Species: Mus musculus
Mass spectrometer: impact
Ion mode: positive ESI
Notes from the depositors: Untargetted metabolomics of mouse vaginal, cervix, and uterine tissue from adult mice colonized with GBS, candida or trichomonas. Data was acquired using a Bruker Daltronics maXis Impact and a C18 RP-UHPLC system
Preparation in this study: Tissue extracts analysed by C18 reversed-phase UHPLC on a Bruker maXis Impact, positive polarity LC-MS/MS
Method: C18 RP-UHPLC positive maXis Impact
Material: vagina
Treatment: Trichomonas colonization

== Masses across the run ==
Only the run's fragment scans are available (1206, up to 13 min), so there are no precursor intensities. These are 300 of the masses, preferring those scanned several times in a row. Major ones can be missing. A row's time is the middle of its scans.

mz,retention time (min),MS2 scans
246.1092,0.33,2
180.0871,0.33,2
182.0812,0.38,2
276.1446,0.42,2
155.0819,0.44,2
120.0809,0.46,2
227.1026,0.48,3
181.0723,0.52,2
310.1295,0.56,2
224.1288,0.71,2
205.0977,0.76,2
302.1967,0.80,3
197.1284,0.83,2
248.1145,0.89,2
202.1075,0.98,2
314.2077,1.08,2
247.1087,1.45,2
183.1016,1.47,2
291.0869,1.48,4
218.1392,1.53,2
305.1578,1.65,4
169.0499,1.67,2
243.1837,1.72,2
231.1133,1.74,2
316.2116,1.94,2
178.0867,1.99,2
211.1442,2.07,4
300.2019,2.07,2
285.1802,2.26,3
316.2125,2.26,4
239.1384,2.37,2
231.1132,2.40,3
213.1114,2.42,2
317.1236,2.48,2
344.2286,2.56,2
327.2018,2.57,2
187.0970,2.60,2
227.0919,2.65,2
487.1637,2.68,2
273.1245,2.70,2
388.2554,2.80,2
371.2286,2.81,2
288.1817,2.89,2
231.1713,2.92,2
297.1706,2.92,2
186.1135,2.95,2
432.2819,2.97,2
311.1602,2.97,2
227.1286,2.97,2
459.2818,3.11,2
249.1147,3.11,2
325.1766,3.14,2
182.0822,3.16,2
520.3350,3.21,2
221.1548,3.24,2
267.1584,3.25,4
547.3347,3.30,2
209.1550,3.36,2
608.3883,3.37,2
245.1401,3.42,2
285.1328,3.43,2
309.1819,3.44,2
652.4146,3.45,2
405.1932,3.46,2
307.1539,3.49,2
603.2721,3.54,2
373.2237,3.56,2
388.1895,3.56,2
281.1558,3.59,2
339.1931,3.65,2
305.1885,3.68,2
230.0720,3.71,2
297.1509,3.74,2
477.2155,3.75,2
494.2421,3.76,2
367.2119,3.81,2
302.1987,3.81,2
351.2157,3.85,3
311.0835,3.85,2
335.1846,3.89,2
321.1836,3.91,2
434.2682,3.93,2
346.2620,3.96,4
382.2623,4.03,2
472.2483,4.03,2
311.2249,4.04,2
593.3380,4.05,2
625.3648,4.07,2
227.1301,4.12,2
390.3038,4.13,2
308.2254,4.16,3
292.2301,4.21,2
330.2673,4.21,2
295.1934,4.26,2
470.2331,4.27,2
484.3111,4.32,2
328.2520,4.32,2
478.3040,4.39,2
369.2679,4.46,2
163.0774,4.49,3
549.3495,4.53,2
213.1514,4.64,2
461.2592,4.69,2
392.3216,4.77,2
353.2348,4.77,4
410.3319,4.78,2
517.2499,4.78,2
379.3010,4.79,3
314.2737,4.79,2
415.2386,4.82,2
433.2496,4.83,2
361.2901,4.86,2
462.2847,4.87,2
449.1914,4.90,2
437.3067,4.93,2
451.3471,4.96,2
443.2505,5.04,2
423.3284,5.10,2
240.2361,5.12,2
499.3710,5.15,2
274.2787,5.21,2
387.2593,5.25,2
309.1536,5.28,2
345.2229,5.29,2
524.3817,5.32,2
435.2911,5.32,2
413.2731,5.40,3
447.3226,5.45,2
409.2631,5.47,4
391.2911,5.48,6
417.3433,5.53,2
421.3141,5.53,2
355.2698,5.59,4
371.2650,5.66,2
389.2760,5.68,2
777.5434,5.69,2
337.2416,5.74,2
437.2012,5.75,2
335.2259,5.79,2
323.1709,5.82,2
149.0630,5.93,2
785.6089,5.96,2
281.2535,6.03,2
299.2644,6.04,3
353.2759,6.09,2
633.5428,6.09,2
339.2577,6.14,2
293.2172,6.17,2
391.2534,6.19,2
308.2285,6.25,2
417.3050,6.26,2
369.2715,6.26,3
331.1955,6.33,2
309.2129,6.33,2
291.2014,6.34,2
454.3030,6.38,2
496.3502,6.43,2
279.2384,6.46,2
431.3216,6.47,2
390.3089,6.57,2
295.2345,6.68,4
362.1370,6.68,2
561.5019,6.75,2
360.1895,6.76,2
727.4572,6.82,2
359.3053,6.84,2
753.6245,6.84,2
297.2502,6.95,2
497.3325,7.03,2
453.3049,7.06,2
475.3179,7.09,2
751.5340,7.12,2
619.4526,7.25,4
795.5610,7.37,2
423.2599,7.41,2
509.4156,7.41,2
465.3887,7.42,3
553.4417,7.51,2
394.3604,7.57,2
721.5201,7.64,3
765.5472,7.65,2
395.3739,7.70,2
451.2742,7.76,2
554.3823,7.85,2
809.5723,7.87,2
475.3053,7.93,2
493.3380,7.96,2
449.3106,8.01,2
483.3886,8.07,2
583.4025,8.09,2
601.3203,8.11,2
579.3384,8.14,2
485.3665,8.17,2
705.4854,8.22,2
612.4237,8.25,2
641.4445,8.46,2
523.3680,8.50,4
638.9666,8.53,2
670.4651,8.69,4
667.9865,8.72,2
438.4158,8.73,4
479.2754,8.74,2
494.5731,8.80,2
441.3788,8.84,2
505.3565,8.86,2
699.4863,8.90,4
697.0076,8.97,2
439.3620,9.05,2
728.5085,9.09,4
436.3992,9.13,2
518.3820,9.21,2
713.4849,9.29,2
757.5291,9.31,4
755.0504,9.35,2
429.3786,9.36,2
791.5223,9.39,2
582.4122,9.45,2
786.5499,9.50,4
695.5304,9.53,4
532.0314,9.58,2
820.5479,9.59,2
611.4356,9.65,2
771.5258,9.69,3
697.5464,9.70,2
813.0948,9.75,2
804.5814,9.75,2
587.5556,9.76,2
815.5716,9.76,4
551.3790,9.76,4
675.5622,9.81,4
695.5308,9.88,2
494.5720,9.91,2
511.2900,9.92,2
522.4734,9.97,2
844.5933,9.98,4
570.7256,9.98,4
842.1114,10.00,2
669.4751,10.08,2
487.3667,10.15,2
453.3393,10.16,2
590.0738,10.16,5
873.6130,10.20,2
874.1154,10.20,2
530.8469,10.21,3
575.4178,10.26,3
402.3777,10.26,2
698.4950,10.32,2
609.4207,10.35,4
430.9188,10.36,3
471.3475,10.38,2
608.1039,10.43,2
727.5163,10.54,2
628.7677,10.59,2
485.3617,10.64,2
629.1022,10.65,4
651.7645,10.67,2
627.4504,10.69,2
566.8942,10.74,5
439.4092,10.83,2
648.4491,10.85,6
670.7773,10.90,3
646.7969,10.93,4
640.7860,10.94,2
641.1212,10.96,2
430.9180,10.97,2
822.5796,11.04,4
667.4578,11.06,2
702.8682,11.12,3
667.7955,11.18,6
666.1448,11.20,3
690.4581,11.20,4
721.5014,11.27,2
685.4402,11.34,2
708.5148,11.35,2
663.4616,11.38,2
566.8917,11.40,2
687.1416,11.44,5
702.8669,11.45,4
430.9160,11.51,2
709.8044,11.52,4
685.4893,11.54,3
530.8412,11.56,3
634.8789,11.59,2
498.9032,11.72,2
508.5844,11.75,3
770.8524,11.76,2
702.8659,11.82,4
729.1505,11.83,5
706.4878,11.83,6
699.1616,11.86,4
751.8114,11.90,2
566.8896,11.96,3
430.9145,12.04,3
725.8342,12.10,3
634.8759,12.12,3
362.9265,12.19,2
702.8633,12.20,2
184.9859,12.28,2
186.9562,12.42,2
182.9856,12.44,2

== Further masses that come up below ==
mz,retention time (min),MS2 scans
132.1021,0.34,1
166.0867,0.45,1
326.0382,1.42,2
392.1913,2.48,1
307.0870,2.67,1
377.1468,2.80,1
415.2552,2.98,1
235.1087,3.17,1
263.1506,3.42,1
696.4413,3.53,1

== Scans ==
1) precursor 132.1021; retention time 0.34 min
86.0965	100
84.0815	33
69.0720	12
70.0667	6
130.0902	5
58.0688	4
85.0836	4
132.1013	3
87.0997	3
Losses from the precursor: CH2O2 to 86.0965. [M+H]+ of C6H13NO2; a weak lead is Leucine, CC(C)CC(N)C(=O)O or something close to it.

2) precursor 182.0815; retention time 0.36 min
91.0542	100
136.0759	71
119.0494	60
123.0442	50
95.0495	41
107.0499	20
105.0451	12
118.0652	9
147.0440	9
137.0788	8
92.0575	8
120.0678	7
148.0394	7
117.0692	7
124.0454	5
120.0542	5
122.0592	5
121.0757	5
Tentative: Tyrosine (C9H11NO3, [M+H]+), NC(Cc1ccc(O)cc1)C(=O)O, or a close isomer.

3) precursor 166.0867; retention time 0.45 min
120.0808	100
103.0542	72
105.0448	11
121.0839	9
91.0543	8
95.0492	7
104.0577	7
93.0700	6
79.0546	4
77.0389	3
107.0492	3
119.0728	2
C9H11NO2, seen as [M+H]+. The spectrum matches Phenylalanine, NC(Cc1ccccc1)C(=O)O (MSI level 2).

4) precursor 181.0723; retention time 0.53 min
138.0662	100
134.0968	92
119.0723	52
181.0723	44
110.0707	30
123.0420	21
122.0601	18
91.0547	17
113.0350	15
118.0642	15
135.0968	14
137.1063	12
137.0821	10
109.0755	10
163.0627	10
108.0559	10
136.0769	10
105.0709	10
Losses from the precursor: HNCO to 138.0662, CO2 to 137.0821. Tentatively Theobromine, Cn1cnc2c1c(=O)[nH]c(=O)n2C (C7H8N4O2, [M+H]+).

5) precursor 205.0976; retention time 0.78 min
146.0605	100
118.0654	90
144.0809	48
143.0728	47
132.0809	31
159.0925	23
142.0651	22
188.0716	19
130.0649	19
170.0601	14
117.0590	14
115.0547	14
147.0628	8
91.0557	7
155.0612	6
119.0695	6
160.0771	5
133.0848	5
C11H12N2O2, seen as [M+H]+. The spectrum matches Tryptophan, c12ccccc1[nH]cc2CC(N)C(=O)O (MSI level 2).

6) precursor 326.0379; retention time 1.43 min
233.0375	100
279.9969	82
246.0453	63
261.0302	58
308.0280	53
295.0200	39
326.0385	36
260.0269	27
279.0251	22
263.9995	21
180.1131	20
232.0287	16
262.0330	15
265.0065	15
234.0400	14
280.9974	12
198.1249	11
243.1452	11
Losses from the precursor: H2O to 308.0280. Likely Urothion, CSc1c(C(O)CO)sc2nc3nc(N)[nH]c(=O)c3nc12 (C11H11N5O3S2, [M+H]+).
Chance of each structure for C11H11N5O3S2 [M+H]+: Urothion, CSc1c(C(O)CO)sc2nc3nc(N)[nH]c(=O)c3nc12 0.77; other 0.23

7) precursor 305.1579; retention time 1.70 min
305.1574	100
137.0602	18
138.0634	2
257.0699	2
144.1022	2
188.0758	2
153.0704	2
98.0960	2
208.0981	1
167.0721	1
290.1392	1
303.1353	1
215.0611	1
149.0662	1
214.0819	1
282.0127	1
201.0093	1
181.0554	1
Likely Hexaethylene glycol, OCCOCCOCCOCCOCCOCCO (C12H26O7, [M+Na]+). Another ion of the same compound would help confirm this.

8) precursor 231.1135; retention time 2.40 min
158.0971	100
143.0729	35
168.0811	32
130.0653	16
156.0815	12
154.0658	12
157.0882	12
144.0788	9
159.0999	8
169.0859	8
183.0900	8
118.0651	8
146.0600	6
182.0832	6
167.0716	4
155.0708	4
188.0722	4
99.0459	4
Neutral formula C13H14N2O2 ([M+H]+); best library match Tetrahydroharman-3-carboxylic acid, SMILES CC1NC(C(=O)O)Cc2c1[nH]c1ccccc21. (Harmala alkaloids)

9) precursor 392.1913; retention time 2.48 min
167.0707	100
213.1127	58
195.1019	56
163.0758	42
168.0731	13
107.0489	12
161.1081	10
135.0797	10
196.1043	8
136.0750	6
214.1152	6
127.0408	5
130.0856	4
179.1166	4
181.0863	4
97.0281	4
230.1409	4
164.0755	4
[M+NH4]+ of C17H26O9; a weak lead is Dihydrosyringin, COc1cc(CCCO)cc(OC)c1OC1OC(CO)C(O)C(O)C1O or something close to it. Likely class: Organooxygen compounds.

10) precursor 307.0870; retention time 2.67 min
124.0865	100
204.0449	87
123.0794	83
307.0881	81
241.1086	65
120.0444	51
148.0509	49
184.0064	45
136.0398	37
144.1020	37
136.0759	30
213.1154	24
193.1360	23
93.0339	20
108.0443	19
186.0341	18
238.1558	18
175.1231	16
Tentatively Cc1cc(C)nc(NS(=O)(=O)c2ccc(NC=O)cc2)n1 (C13H14N4O3S, [M+H]+). Likely class: Benzene and substituted derivatives.
Chance of each structure for C13H14N4O3S [M+H]+: Cc1cc(C)nc(NS(=O)(=O)c2ccc(NC=O)cc2)n1 0.70; other 0.30

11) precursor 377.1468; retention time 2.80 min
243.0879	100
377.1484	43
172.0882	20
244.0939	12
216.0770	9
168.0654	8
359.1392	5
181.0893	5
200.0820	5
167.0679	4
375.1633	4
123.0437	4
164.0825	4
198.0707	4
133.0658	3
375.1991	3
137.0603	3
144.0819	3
Likely Riboflavin, Cc1cc2nc3c(=O)[nH]c(=O)nc-3n(CC(O)C(O)C(O)CO)c2cc1C (C17H20N4O6, [M+H]+). Likely class: Pteridines and derivatives.
Chance of each structure for C17H20N4O6 [M+H]+: Riboflavin, Cc1cc2nc3c(=O)[nH]c(=O)nc-3n(CC(O)C(O)C(O)CO)c2cc1C 0.90; other 0.10

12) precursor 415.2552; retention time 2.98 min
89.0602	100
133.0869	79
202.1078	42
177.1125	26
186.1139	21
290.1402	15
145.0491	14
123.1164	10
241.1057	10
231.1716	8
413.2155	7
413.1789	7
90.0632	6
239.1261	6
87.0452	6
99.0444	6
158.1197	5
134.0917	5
Likely Nonaethylene glycol, OCCOCCOCCOCCOCCOCCOCCOCCOCCO (C18H38O10, [M+H]+). Likely class: Organooxygen compounds.
Chance of each structure for C18H38O10 [M+H]+: Nonaethylene glycol, OCCOCCOCCOCCOCCOCCOCCOCCOCCO 0.76; other 0.24

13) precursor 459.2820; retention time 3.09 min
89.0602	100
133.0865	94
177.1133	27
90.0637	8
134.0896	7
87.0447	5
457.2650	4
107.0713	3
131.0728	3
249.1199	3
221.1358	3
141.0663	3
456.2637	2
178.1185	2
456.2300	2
Likely decaethylene glycol, OCCOCCOCCOCCOCCOCCOCCOCCOCCOCCO (C20H42O11, [M+H]+).
Chance of each structure for C20H42O11 [M+H]+: decaethylene glycol, OCCOCCOCCOCCOCCOCCOCCOCCOCCOCCO 0.88; other 0.12

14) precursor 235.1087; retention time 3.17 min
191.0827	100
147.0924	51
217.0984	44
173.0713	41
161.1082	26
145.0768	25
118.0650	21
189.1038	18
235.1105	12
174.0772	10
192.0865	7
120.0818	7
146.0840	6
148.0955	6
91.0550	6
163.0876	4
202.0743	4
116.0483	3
Losses from the precursor: H2O to 217.0984, CH2O2 to 189.1038, C2H2O3 to 161.1082. Tentatively 4-(2-hydroxyethyl)-6,7-dimethyl-1H-quinoxaline-2,3-dione, Cc1cc2[nH]c(=O)c(=O)n(CCO)c2cc1C (C12H14N2O3, [M+H]+).
Chance of each structure for C12H14N2O3 [M+H]+: 4-(2-hydroxyethyl)-6,7-dimethyl-1H-quinoxaline-2,3-dione, Cc1cc2[nH]c(=O)c(=O)n(CCO)c2cc1C 0.58; other 0.42

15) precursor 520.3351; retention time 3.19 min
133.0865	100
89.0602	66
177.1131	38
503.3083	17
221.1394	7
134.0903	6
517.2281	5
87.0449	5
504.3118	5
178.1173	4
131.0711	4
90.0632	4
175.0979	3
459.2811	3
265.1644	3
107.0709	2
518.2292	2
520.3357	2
Neutral formula C22H46O12 ([M+NH4]+); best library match undecaethylene glycol, SMILES OCCOCCOCCOCCOCCOCCOCCOCCOCCOCCOCCO. Belongs to Organooxygen compounds.

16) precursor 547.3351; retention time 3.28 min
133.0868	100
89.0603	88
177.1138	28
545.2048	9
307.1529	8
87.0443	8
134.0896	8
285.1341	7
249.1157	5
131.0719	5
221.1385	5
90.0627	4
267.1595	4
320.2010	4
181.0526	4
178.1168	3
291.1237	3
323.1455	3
Likely dodecaethylene glycol, OCCOCCOCCOCCOCCOCCOCCOCCOCCOCCOCCOCCO (C24H50O13, [M+H]+).
Chance of each structure for C24H50O13 [M+H]+: dodecaethylene glycol, OCCOCCOCCOCCOCCOCCOCCOCCOCCOCCOCCOCCO 0.80; other 0.20

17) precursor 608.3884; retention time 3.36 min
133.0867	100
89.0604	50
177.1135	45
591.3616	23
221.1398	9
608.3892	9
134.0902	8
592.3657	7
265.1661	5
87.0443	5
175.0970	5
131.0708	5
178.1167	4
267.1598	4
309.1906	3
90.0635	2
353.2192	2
Losses from the precursor: NH3 to 591.3616. Likely HO-PEG13-OH, OCCOCCOCCOCCOCCOCCOCCOCCOCCOCCOCCOCCOCCO (C26H54O14, [M+NH4]+). Likely class: Organooxygen compounds.
Chance of each structure for C26H54O14 [M+NH4]+: HO-PEG13-OH, OCCOCCOCCOCCOCCOCCOCCOCCOCCOCCOCCOCCOCCO 0.86; other 0.14

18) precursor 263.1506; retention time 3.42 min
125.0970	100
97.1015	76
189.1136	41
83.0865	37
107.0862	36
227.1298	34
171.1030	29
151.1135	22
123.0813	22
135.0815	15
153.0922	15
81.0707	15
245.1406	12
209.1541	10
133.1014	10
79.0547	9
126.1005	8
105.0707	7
Losses from the precursor: H2O to 245.1406, 2 H2O to 227.1298, C6H12O6 to 83.0865. Likely the lipid MG 9:1;O2 (C12H22O6, [M+H]+).

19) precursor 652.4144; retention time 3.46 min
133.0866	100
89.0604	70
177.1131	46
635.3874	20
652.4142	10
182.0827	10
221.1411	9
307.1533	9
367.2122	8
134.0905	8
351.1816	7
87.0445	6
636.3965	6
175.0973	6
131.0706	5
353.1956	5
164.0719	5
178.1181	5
Tentative: HO-PEG14-OH (C28H58O15, [M+NH4]+), OCCOCCOCCOCCOCCOCCOCCOCCOCCOCCOCCOCCOCCOCCO, or a close isomer.

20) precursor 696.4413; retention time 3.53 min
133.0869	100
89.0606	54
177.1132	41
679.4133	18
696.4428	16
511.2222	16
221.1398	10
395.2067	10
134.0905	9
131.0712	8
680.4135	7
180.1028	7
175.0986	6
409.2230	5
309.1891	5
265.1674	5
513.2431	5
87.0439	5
Losses from the precursor: NH3 to 679.4133. Likely HO-PEG15-OH, OCCOCCOCCOCCOCCOCCOCCOCCOCCOCCOCCOCCOCCOCCOCCO (C30H62O16, [M+NH4]+). This scan alone may not settle the call.
Chance of each structure for C30H62O16 [M+NH4]+: HO-PEG15-OH, OCCOCCOCCOCCOCCOCCOCCOCCOCCOCCOCCOCCOCCOCCOCCO 0.73; other 0.27

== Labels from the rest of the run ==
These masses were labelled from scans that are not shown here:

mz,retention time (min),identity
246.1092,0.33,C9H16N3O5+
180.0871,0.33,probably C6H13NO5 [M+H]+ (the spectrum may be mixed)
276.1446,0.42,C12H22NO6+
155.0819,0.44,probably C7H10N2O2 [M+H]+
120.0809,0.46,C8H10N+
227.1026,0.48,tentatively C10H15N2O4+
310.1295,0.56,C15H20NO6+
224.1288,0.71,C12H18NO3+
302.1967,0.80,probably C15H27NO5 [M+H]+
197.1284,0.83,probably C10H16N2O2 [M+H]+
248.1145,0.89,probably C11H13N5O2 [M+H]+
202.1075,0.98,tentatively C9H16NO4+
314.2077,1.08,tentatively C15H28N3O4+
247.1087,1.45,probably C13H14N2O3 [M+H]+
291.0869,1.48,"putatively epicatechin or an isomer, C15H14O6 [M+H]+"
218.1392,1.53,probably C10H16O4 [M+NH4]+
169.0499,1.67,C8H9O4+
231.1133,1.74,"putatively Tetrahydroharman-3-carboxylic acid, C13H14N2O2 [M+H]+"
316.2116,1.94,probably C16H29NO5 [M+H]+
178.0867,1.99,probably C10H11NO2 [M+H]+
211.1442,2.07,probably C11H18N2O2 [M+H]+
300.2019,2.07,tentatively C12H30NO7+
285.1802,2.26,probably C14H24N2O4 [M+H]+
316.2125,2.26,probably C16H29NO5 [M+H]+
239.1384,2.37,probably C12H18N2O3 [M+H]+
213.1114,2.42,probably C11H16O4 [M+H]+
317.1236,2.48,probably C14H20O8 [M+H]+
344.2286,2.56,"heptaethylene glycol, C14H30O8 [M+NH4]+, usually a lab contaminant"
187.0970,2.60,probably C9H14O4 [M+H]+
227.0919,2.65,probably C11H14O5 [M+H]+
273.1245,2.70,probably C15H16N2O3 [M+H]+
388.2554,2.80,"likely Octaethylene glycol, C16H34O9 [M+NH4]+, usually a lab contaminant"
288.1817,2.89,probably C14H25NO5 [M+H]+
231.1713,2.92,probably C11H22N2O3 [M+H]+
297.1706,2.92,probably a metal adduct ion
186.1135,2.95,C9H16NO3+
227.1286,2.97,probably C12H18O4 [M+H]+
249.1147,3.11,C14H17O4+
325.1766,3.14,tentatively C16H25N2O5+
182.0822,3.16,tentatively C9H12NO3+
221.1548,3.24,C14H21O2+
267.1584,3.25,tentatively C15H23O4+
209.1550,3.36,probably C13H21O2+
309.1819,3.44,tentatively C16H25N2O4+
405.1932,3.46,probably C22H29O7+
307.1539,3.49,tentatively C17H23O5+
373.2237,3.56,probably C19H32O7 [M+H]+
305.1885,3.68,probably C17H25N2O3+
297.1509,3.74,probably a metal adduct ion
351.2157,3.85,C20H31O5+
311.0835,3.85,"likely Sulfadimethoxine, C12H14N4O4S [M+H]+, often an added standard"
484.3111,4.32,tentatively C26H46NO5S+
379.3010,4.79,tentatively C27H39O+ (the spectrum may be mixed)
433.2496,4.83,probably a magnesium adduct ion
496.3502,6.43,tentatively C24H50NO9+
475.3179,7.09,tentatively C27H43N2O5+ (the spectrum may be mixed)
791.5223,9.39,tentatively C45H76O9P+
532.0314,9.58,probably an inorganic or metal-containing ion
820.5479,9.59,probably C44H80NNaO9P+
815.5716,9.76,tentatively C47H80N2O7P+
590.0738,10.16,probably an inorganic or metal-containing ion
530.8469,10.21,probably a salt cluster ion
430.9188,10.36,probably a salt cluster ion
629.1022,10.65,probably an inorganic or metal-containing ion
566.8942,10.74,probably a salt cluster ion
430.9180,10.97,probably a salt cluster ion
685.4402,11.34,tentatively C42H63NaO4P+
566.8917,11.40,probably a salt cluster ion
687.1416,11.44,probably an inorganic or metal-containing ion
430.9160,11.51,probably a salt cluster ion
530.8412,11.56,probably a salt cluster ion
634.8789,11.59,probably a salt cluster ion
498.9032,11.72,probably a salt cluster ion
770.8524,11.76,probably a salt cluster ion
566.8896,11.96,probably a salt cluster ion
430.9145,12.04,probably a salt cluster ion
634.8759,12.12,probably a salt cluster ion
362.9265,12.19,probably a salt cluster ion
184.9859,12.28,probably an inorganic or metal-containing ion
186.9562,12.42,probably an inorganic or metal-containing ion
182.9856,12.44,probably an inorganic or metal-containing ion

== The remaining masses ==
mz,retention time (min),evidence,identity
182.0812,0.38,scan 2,"tentatively Tyrosine or an isomer, C9H11NO3 [M+H]+"
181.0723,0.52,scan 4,"tentatively Theobromine, C7H8N4O2 [M+H]+"
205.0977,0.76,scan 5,"putatively Tryptophan, C11H12N2O2 [M+H]+"
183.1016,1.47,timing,probably [M+H-H2O]+ of the molecule that gives 218.1392 (C10H16O4)
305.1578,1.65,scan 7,"likely Hexaethylene glycol, C12H26O7 [M+Na]+, usually a lab contaminant"
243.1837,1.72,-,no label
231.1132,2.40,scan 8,"putatively Tetrahydroharman-3-carboxylic acid, C13H14N2O2 [M+H]+"
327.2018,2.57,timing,"probably [M+H]+ of the molecule that gives 344.2286 (heptaethylene glycol), usually a lab contaminant"
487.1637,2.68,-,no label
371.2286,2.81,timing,"probably [M+H]+ of the molecule that gives 388.2554 (likely Octaethylene glycol), usually a lab contaminant"
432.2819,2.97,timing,"probably [M+NH4]+ of the molecule that gives 415.2552 (likely Nonaethylene glycol), usually a lab contaminant"
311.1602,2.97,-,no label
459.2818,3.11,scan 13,"likely decaethylene glycol, C20H42O11 [M+H]+, usually a lab contaminant"
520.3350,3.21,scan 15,"putatively undecaethylene glycol, C22H46O12 [M+NH4]+, usually a lab contaminant"
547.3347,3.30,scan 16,"likely dodecaethylene glycol, C24H50O13 [M+H]+, usually a lab contaminant"
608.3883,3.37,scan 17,"likely HO-PEG13-OH, C26H54O14 [M+NH4]+, usually a lab contaminant"
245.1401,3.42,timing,probably [M+H-H2O]+ of the molecule that gives 263.1506 (likely MG 9:1;O2)
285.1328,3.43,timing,probably [M+Na]+ of the molecule that gives 263.1506 (likely MG 9:1;O2)
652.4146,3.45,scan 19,"tentatively HO-PEG14-OH or an isomer, C28H58O15 [M+NH4]+, usually a lab contaminant"
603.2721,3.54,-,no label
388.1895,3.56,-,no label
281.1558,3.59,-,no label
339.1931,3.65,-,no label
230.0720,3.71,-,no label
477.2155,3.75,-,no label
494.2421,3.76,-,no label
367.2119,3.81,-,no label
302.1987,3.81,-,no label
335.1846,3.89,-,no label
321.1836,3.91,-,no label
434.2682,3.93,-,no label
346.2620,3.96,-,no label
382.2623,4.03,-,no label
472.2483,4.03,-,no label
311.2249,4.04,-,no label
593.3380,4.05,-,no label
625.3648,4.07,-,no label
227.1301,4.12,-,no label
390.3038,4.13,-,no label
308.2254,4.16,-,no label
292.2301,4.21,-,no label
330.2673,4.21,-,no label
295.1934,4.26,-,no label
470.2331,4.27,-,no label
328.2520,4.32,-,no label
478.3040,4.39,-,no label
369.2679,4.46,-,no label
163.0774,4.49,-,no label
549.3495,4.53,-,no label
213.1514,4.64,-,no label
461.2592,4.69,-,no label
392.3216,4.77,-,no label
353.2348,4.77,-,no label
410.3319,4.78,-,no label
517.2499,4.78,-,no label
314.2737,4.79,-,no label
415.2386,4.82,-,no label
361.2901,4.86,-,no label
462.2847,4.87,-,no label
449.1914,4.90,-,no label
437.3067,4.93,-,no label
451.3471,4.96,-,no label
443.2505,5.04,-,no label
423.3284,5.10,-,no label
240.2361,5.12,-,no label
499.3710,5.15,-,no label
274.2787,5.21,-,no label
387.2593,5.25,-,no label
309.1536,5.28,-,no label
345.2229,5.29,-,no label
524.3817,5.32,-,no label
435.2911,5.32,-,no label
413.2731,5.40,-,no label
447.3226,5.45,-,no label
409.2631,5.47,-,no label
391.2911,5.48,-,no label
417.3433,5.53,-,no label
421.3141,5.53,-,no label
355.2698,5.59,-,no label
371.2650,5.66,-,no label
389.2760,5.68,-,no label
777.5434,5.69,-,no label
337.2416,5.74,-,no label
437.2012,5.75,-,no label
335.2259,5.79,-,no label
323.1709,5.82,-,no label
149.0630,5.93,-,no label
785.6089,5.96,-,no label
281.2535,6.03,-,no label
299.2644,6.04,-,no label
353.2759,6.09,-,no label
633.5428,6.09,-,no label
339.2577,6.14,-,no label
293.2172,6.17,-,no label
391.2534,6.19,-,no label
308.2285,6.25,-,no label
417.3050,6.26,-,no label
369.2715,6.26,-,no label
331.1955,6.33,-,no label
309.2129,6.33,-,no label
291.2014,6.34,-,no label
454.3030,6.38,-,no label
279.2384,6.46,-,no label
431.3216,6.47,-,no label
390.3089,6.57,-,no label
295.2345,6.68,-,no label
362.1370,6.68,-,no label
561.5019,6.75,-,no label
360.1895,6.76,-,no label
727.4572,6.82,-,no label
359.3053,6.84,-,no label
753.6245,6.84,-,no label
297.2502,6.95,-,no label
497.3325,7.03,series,"likely a PEG-type polymer or detergent, one of a series 44.026 Da apart in neutral mass"
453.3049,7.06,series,"likely a PEG-type polymer or detergent, one of a series 44.026 Da apart in neutral mass"
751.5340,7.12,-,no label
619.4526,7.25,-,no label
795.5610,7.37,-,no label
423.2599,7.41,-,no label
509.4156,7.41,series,"likely a PEG-type polymer or detergent, one of a series 44.026 Da apart in neutral mass"
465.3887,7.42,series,"likely a PEG-type polymer or detergent, one of a series 44.026 Da apart in neutral mass"
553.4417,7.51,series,"likely a PEG-type polymer or detergent, one of a series 44.026 Da apart in neutral mass"
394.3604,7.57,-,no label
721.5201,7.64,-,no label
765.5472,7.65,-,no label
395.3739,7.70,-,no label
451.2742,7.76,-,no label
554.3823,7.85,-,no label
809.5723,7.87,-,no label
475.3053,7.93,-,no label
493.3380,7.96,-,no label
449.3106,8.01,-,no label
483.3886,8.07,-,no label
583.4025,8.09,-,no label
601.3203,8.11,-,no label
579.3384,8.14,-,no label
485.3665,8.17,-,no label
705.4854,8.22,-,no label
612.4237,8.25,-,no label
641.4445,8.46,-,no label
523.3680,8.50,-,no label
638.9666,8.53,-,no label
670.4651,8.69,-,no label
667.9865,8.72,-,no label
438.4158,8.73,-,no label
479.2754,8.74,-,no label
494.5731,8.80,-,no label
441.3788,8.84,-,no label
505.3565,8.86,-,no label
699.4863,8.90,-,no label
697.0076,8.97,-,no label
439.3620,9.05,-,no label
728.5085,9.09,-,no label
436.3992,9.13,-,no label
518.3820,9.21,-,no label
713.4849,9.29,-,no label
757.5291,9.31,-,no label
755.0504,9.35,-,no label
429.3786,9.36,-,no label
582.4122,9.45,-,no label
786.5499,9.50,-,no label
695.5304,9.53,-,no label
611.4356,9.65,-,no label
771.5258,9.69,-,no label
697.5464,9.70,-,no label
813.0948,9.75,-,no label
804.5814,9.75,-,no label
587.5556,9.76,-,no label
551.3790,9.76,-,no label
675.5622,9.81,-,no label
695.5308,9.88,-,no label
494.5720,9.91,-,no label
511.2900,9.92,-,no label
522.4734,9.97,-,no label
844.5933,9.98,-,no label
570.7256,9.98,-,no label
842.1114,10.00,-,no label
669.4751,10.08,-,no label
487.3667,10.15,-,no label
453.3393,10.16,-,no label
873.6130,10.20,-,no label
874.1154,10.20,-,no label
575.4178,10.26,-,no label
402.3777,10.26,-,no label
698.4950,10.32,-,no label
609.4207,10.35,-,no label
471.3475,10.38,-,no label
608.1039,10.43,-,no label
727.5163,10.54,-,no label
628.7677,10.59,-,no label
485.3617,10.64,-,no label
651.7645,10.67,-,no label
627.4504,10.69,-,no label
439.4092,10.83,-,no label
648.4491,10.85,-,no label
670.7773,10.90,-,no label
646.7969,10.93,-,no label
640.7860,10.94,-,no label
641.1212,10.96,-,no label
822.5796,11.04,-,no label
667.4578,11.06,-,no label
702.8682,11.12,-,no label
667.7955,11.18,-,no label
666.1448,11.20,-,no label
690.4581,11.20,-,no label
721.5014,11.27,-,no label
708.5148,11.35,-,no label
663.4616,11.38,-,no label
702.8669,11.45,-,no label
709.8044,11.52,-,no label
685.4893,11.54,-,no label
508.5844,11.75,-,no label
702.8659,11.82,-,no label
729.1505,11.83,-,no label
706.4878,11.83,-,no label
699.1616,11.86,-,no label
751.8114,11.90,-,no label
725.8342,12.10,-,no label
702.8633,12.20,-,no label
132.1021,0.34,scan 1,"tentatively Leucine or an isomer, C6H13NO2 [M+H]+"
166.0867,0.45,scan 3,"putatively Phenylalanine, C9H11NO2 [M+H]+"
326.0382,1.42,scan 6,"likely Urothion, C11H11N5O3S2 [M+H]+"
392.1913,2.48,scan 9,"tentatively Dihydrosyringin or an isomer, C17H26O9 [M+NH4]+"
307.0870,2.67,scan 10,"tentatively Cc1cc(C)nc(NS(=O)(=O)c2ccc(NC=O)cc2)n1, C13H14N4O3S [M+H]+"
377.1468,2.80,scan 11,"likely Riboflavin, C17H20N4O6 [M+H]+"
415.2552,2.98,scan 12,"likely Nonaethylene glycol, C18H38O10 [M+H]+, usually a lab contaminant"
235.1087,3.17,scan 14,"tentatively 4-(2-hydroxyethyl)-6,7-dimethyl-1H-quinoxaline-2,3-dione, C12H14N2O3 [M+H]+"
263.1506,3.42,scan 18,"likely MG 9:1;O2, C12H22O6 [M+H]+"
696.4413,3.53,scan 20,"likely HO-PEG15-OH, C30H62O16 [M+NH4]+, usually a lab contaminant"

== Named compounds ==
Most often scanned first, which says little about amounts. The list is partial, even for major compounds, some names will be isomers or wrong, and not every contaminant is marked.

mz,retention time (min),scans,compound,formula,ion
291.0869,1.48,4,putatively epicatechin or an isomer,C15H14O6,[M+H]+
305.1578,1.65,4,"likely Hexaethylene glycol, usually a lab contaminant",C12H26O7,[M+Na]+
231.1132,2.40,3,putatively Tetrahydroharman-3-carboxylic acid,C13H14N2O2,[M+H]+
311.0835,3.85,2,"likely Sulfadimethoxine, often an added standard",C12H14N4O4S,[M+H]+
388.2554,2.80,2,"likely Octaethylene glycol, usually a lab contaminant",C16H34O9,[M+NH4]+
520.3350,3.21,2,"putatively undecaethylene glycol, usually a lab contaminant",C22H46O12,[M+NH4]+
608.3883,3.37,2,"likely HO-PEG13-OH, usually a lab contaminant",C26H54O14,[M+NH4]+
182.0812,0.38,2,tentatively Tyrosine or an isomer,C9H11NO3,[M+H]+
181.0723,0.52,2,tentatively Theobromine,C7H8N4O2,[M+H]+
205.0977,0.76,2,putatively Tryptophan,C11H12N2O2,[M+H]+
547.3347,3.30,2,"likely dodecaethylene glycol, usually a lab contaminant",C24H50O13,[M+H]+
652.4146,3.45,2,"tentatively HO-PEG14-OH or an isomer, usually a lab contaminant",C28H58O15,[M+NH4]+
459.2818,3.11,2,"likely decaethylene glycol, usually a lab contaminant",C20H42O11,[M+H]+
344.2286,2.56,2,"heptaethylene glycol, usually a lab contaminant",C14H30O8,[M+NH4]+
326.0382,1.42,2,likely Urothion,C11H11N5O3S2,[M+H]+
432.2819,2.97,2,"likely Nonaethylene glycol, usually a lab contaminant",C18H38O10,probably [M+NH4]+
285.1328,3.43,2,likely MG 9:1;O2,C12H22O6,probably [M+Na]+
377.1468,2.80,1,likely Riboflavin,C17H20N4O6,[M+H]+
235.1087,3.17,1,"tentatively 4-(2-hydroxyethyl)-6,7-dimethyl-1H-quinoxaline-2,3-dione",C12H14N2O3,[M+H]+
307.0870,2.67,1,tentatively Cc1cc(C)nc(NS(=O)(=O)c2ccc(NC=O)cc2)n1,C13H14N4O3S,[M+H]+
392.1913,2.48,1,tentatively Dihydrosyringin or an isomer,C17H26O9,[M+NH4]+
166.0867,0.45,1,putatively Phenylalanine,C9H11NO2,[M+H]+
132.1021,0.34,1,tentatively Leucine or an isomer,C6H13NO2,[M+H]+
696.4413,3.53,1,"likely HO-PEG15-OH, usually a lab contaminant",C30H62O16,[M+NH4]+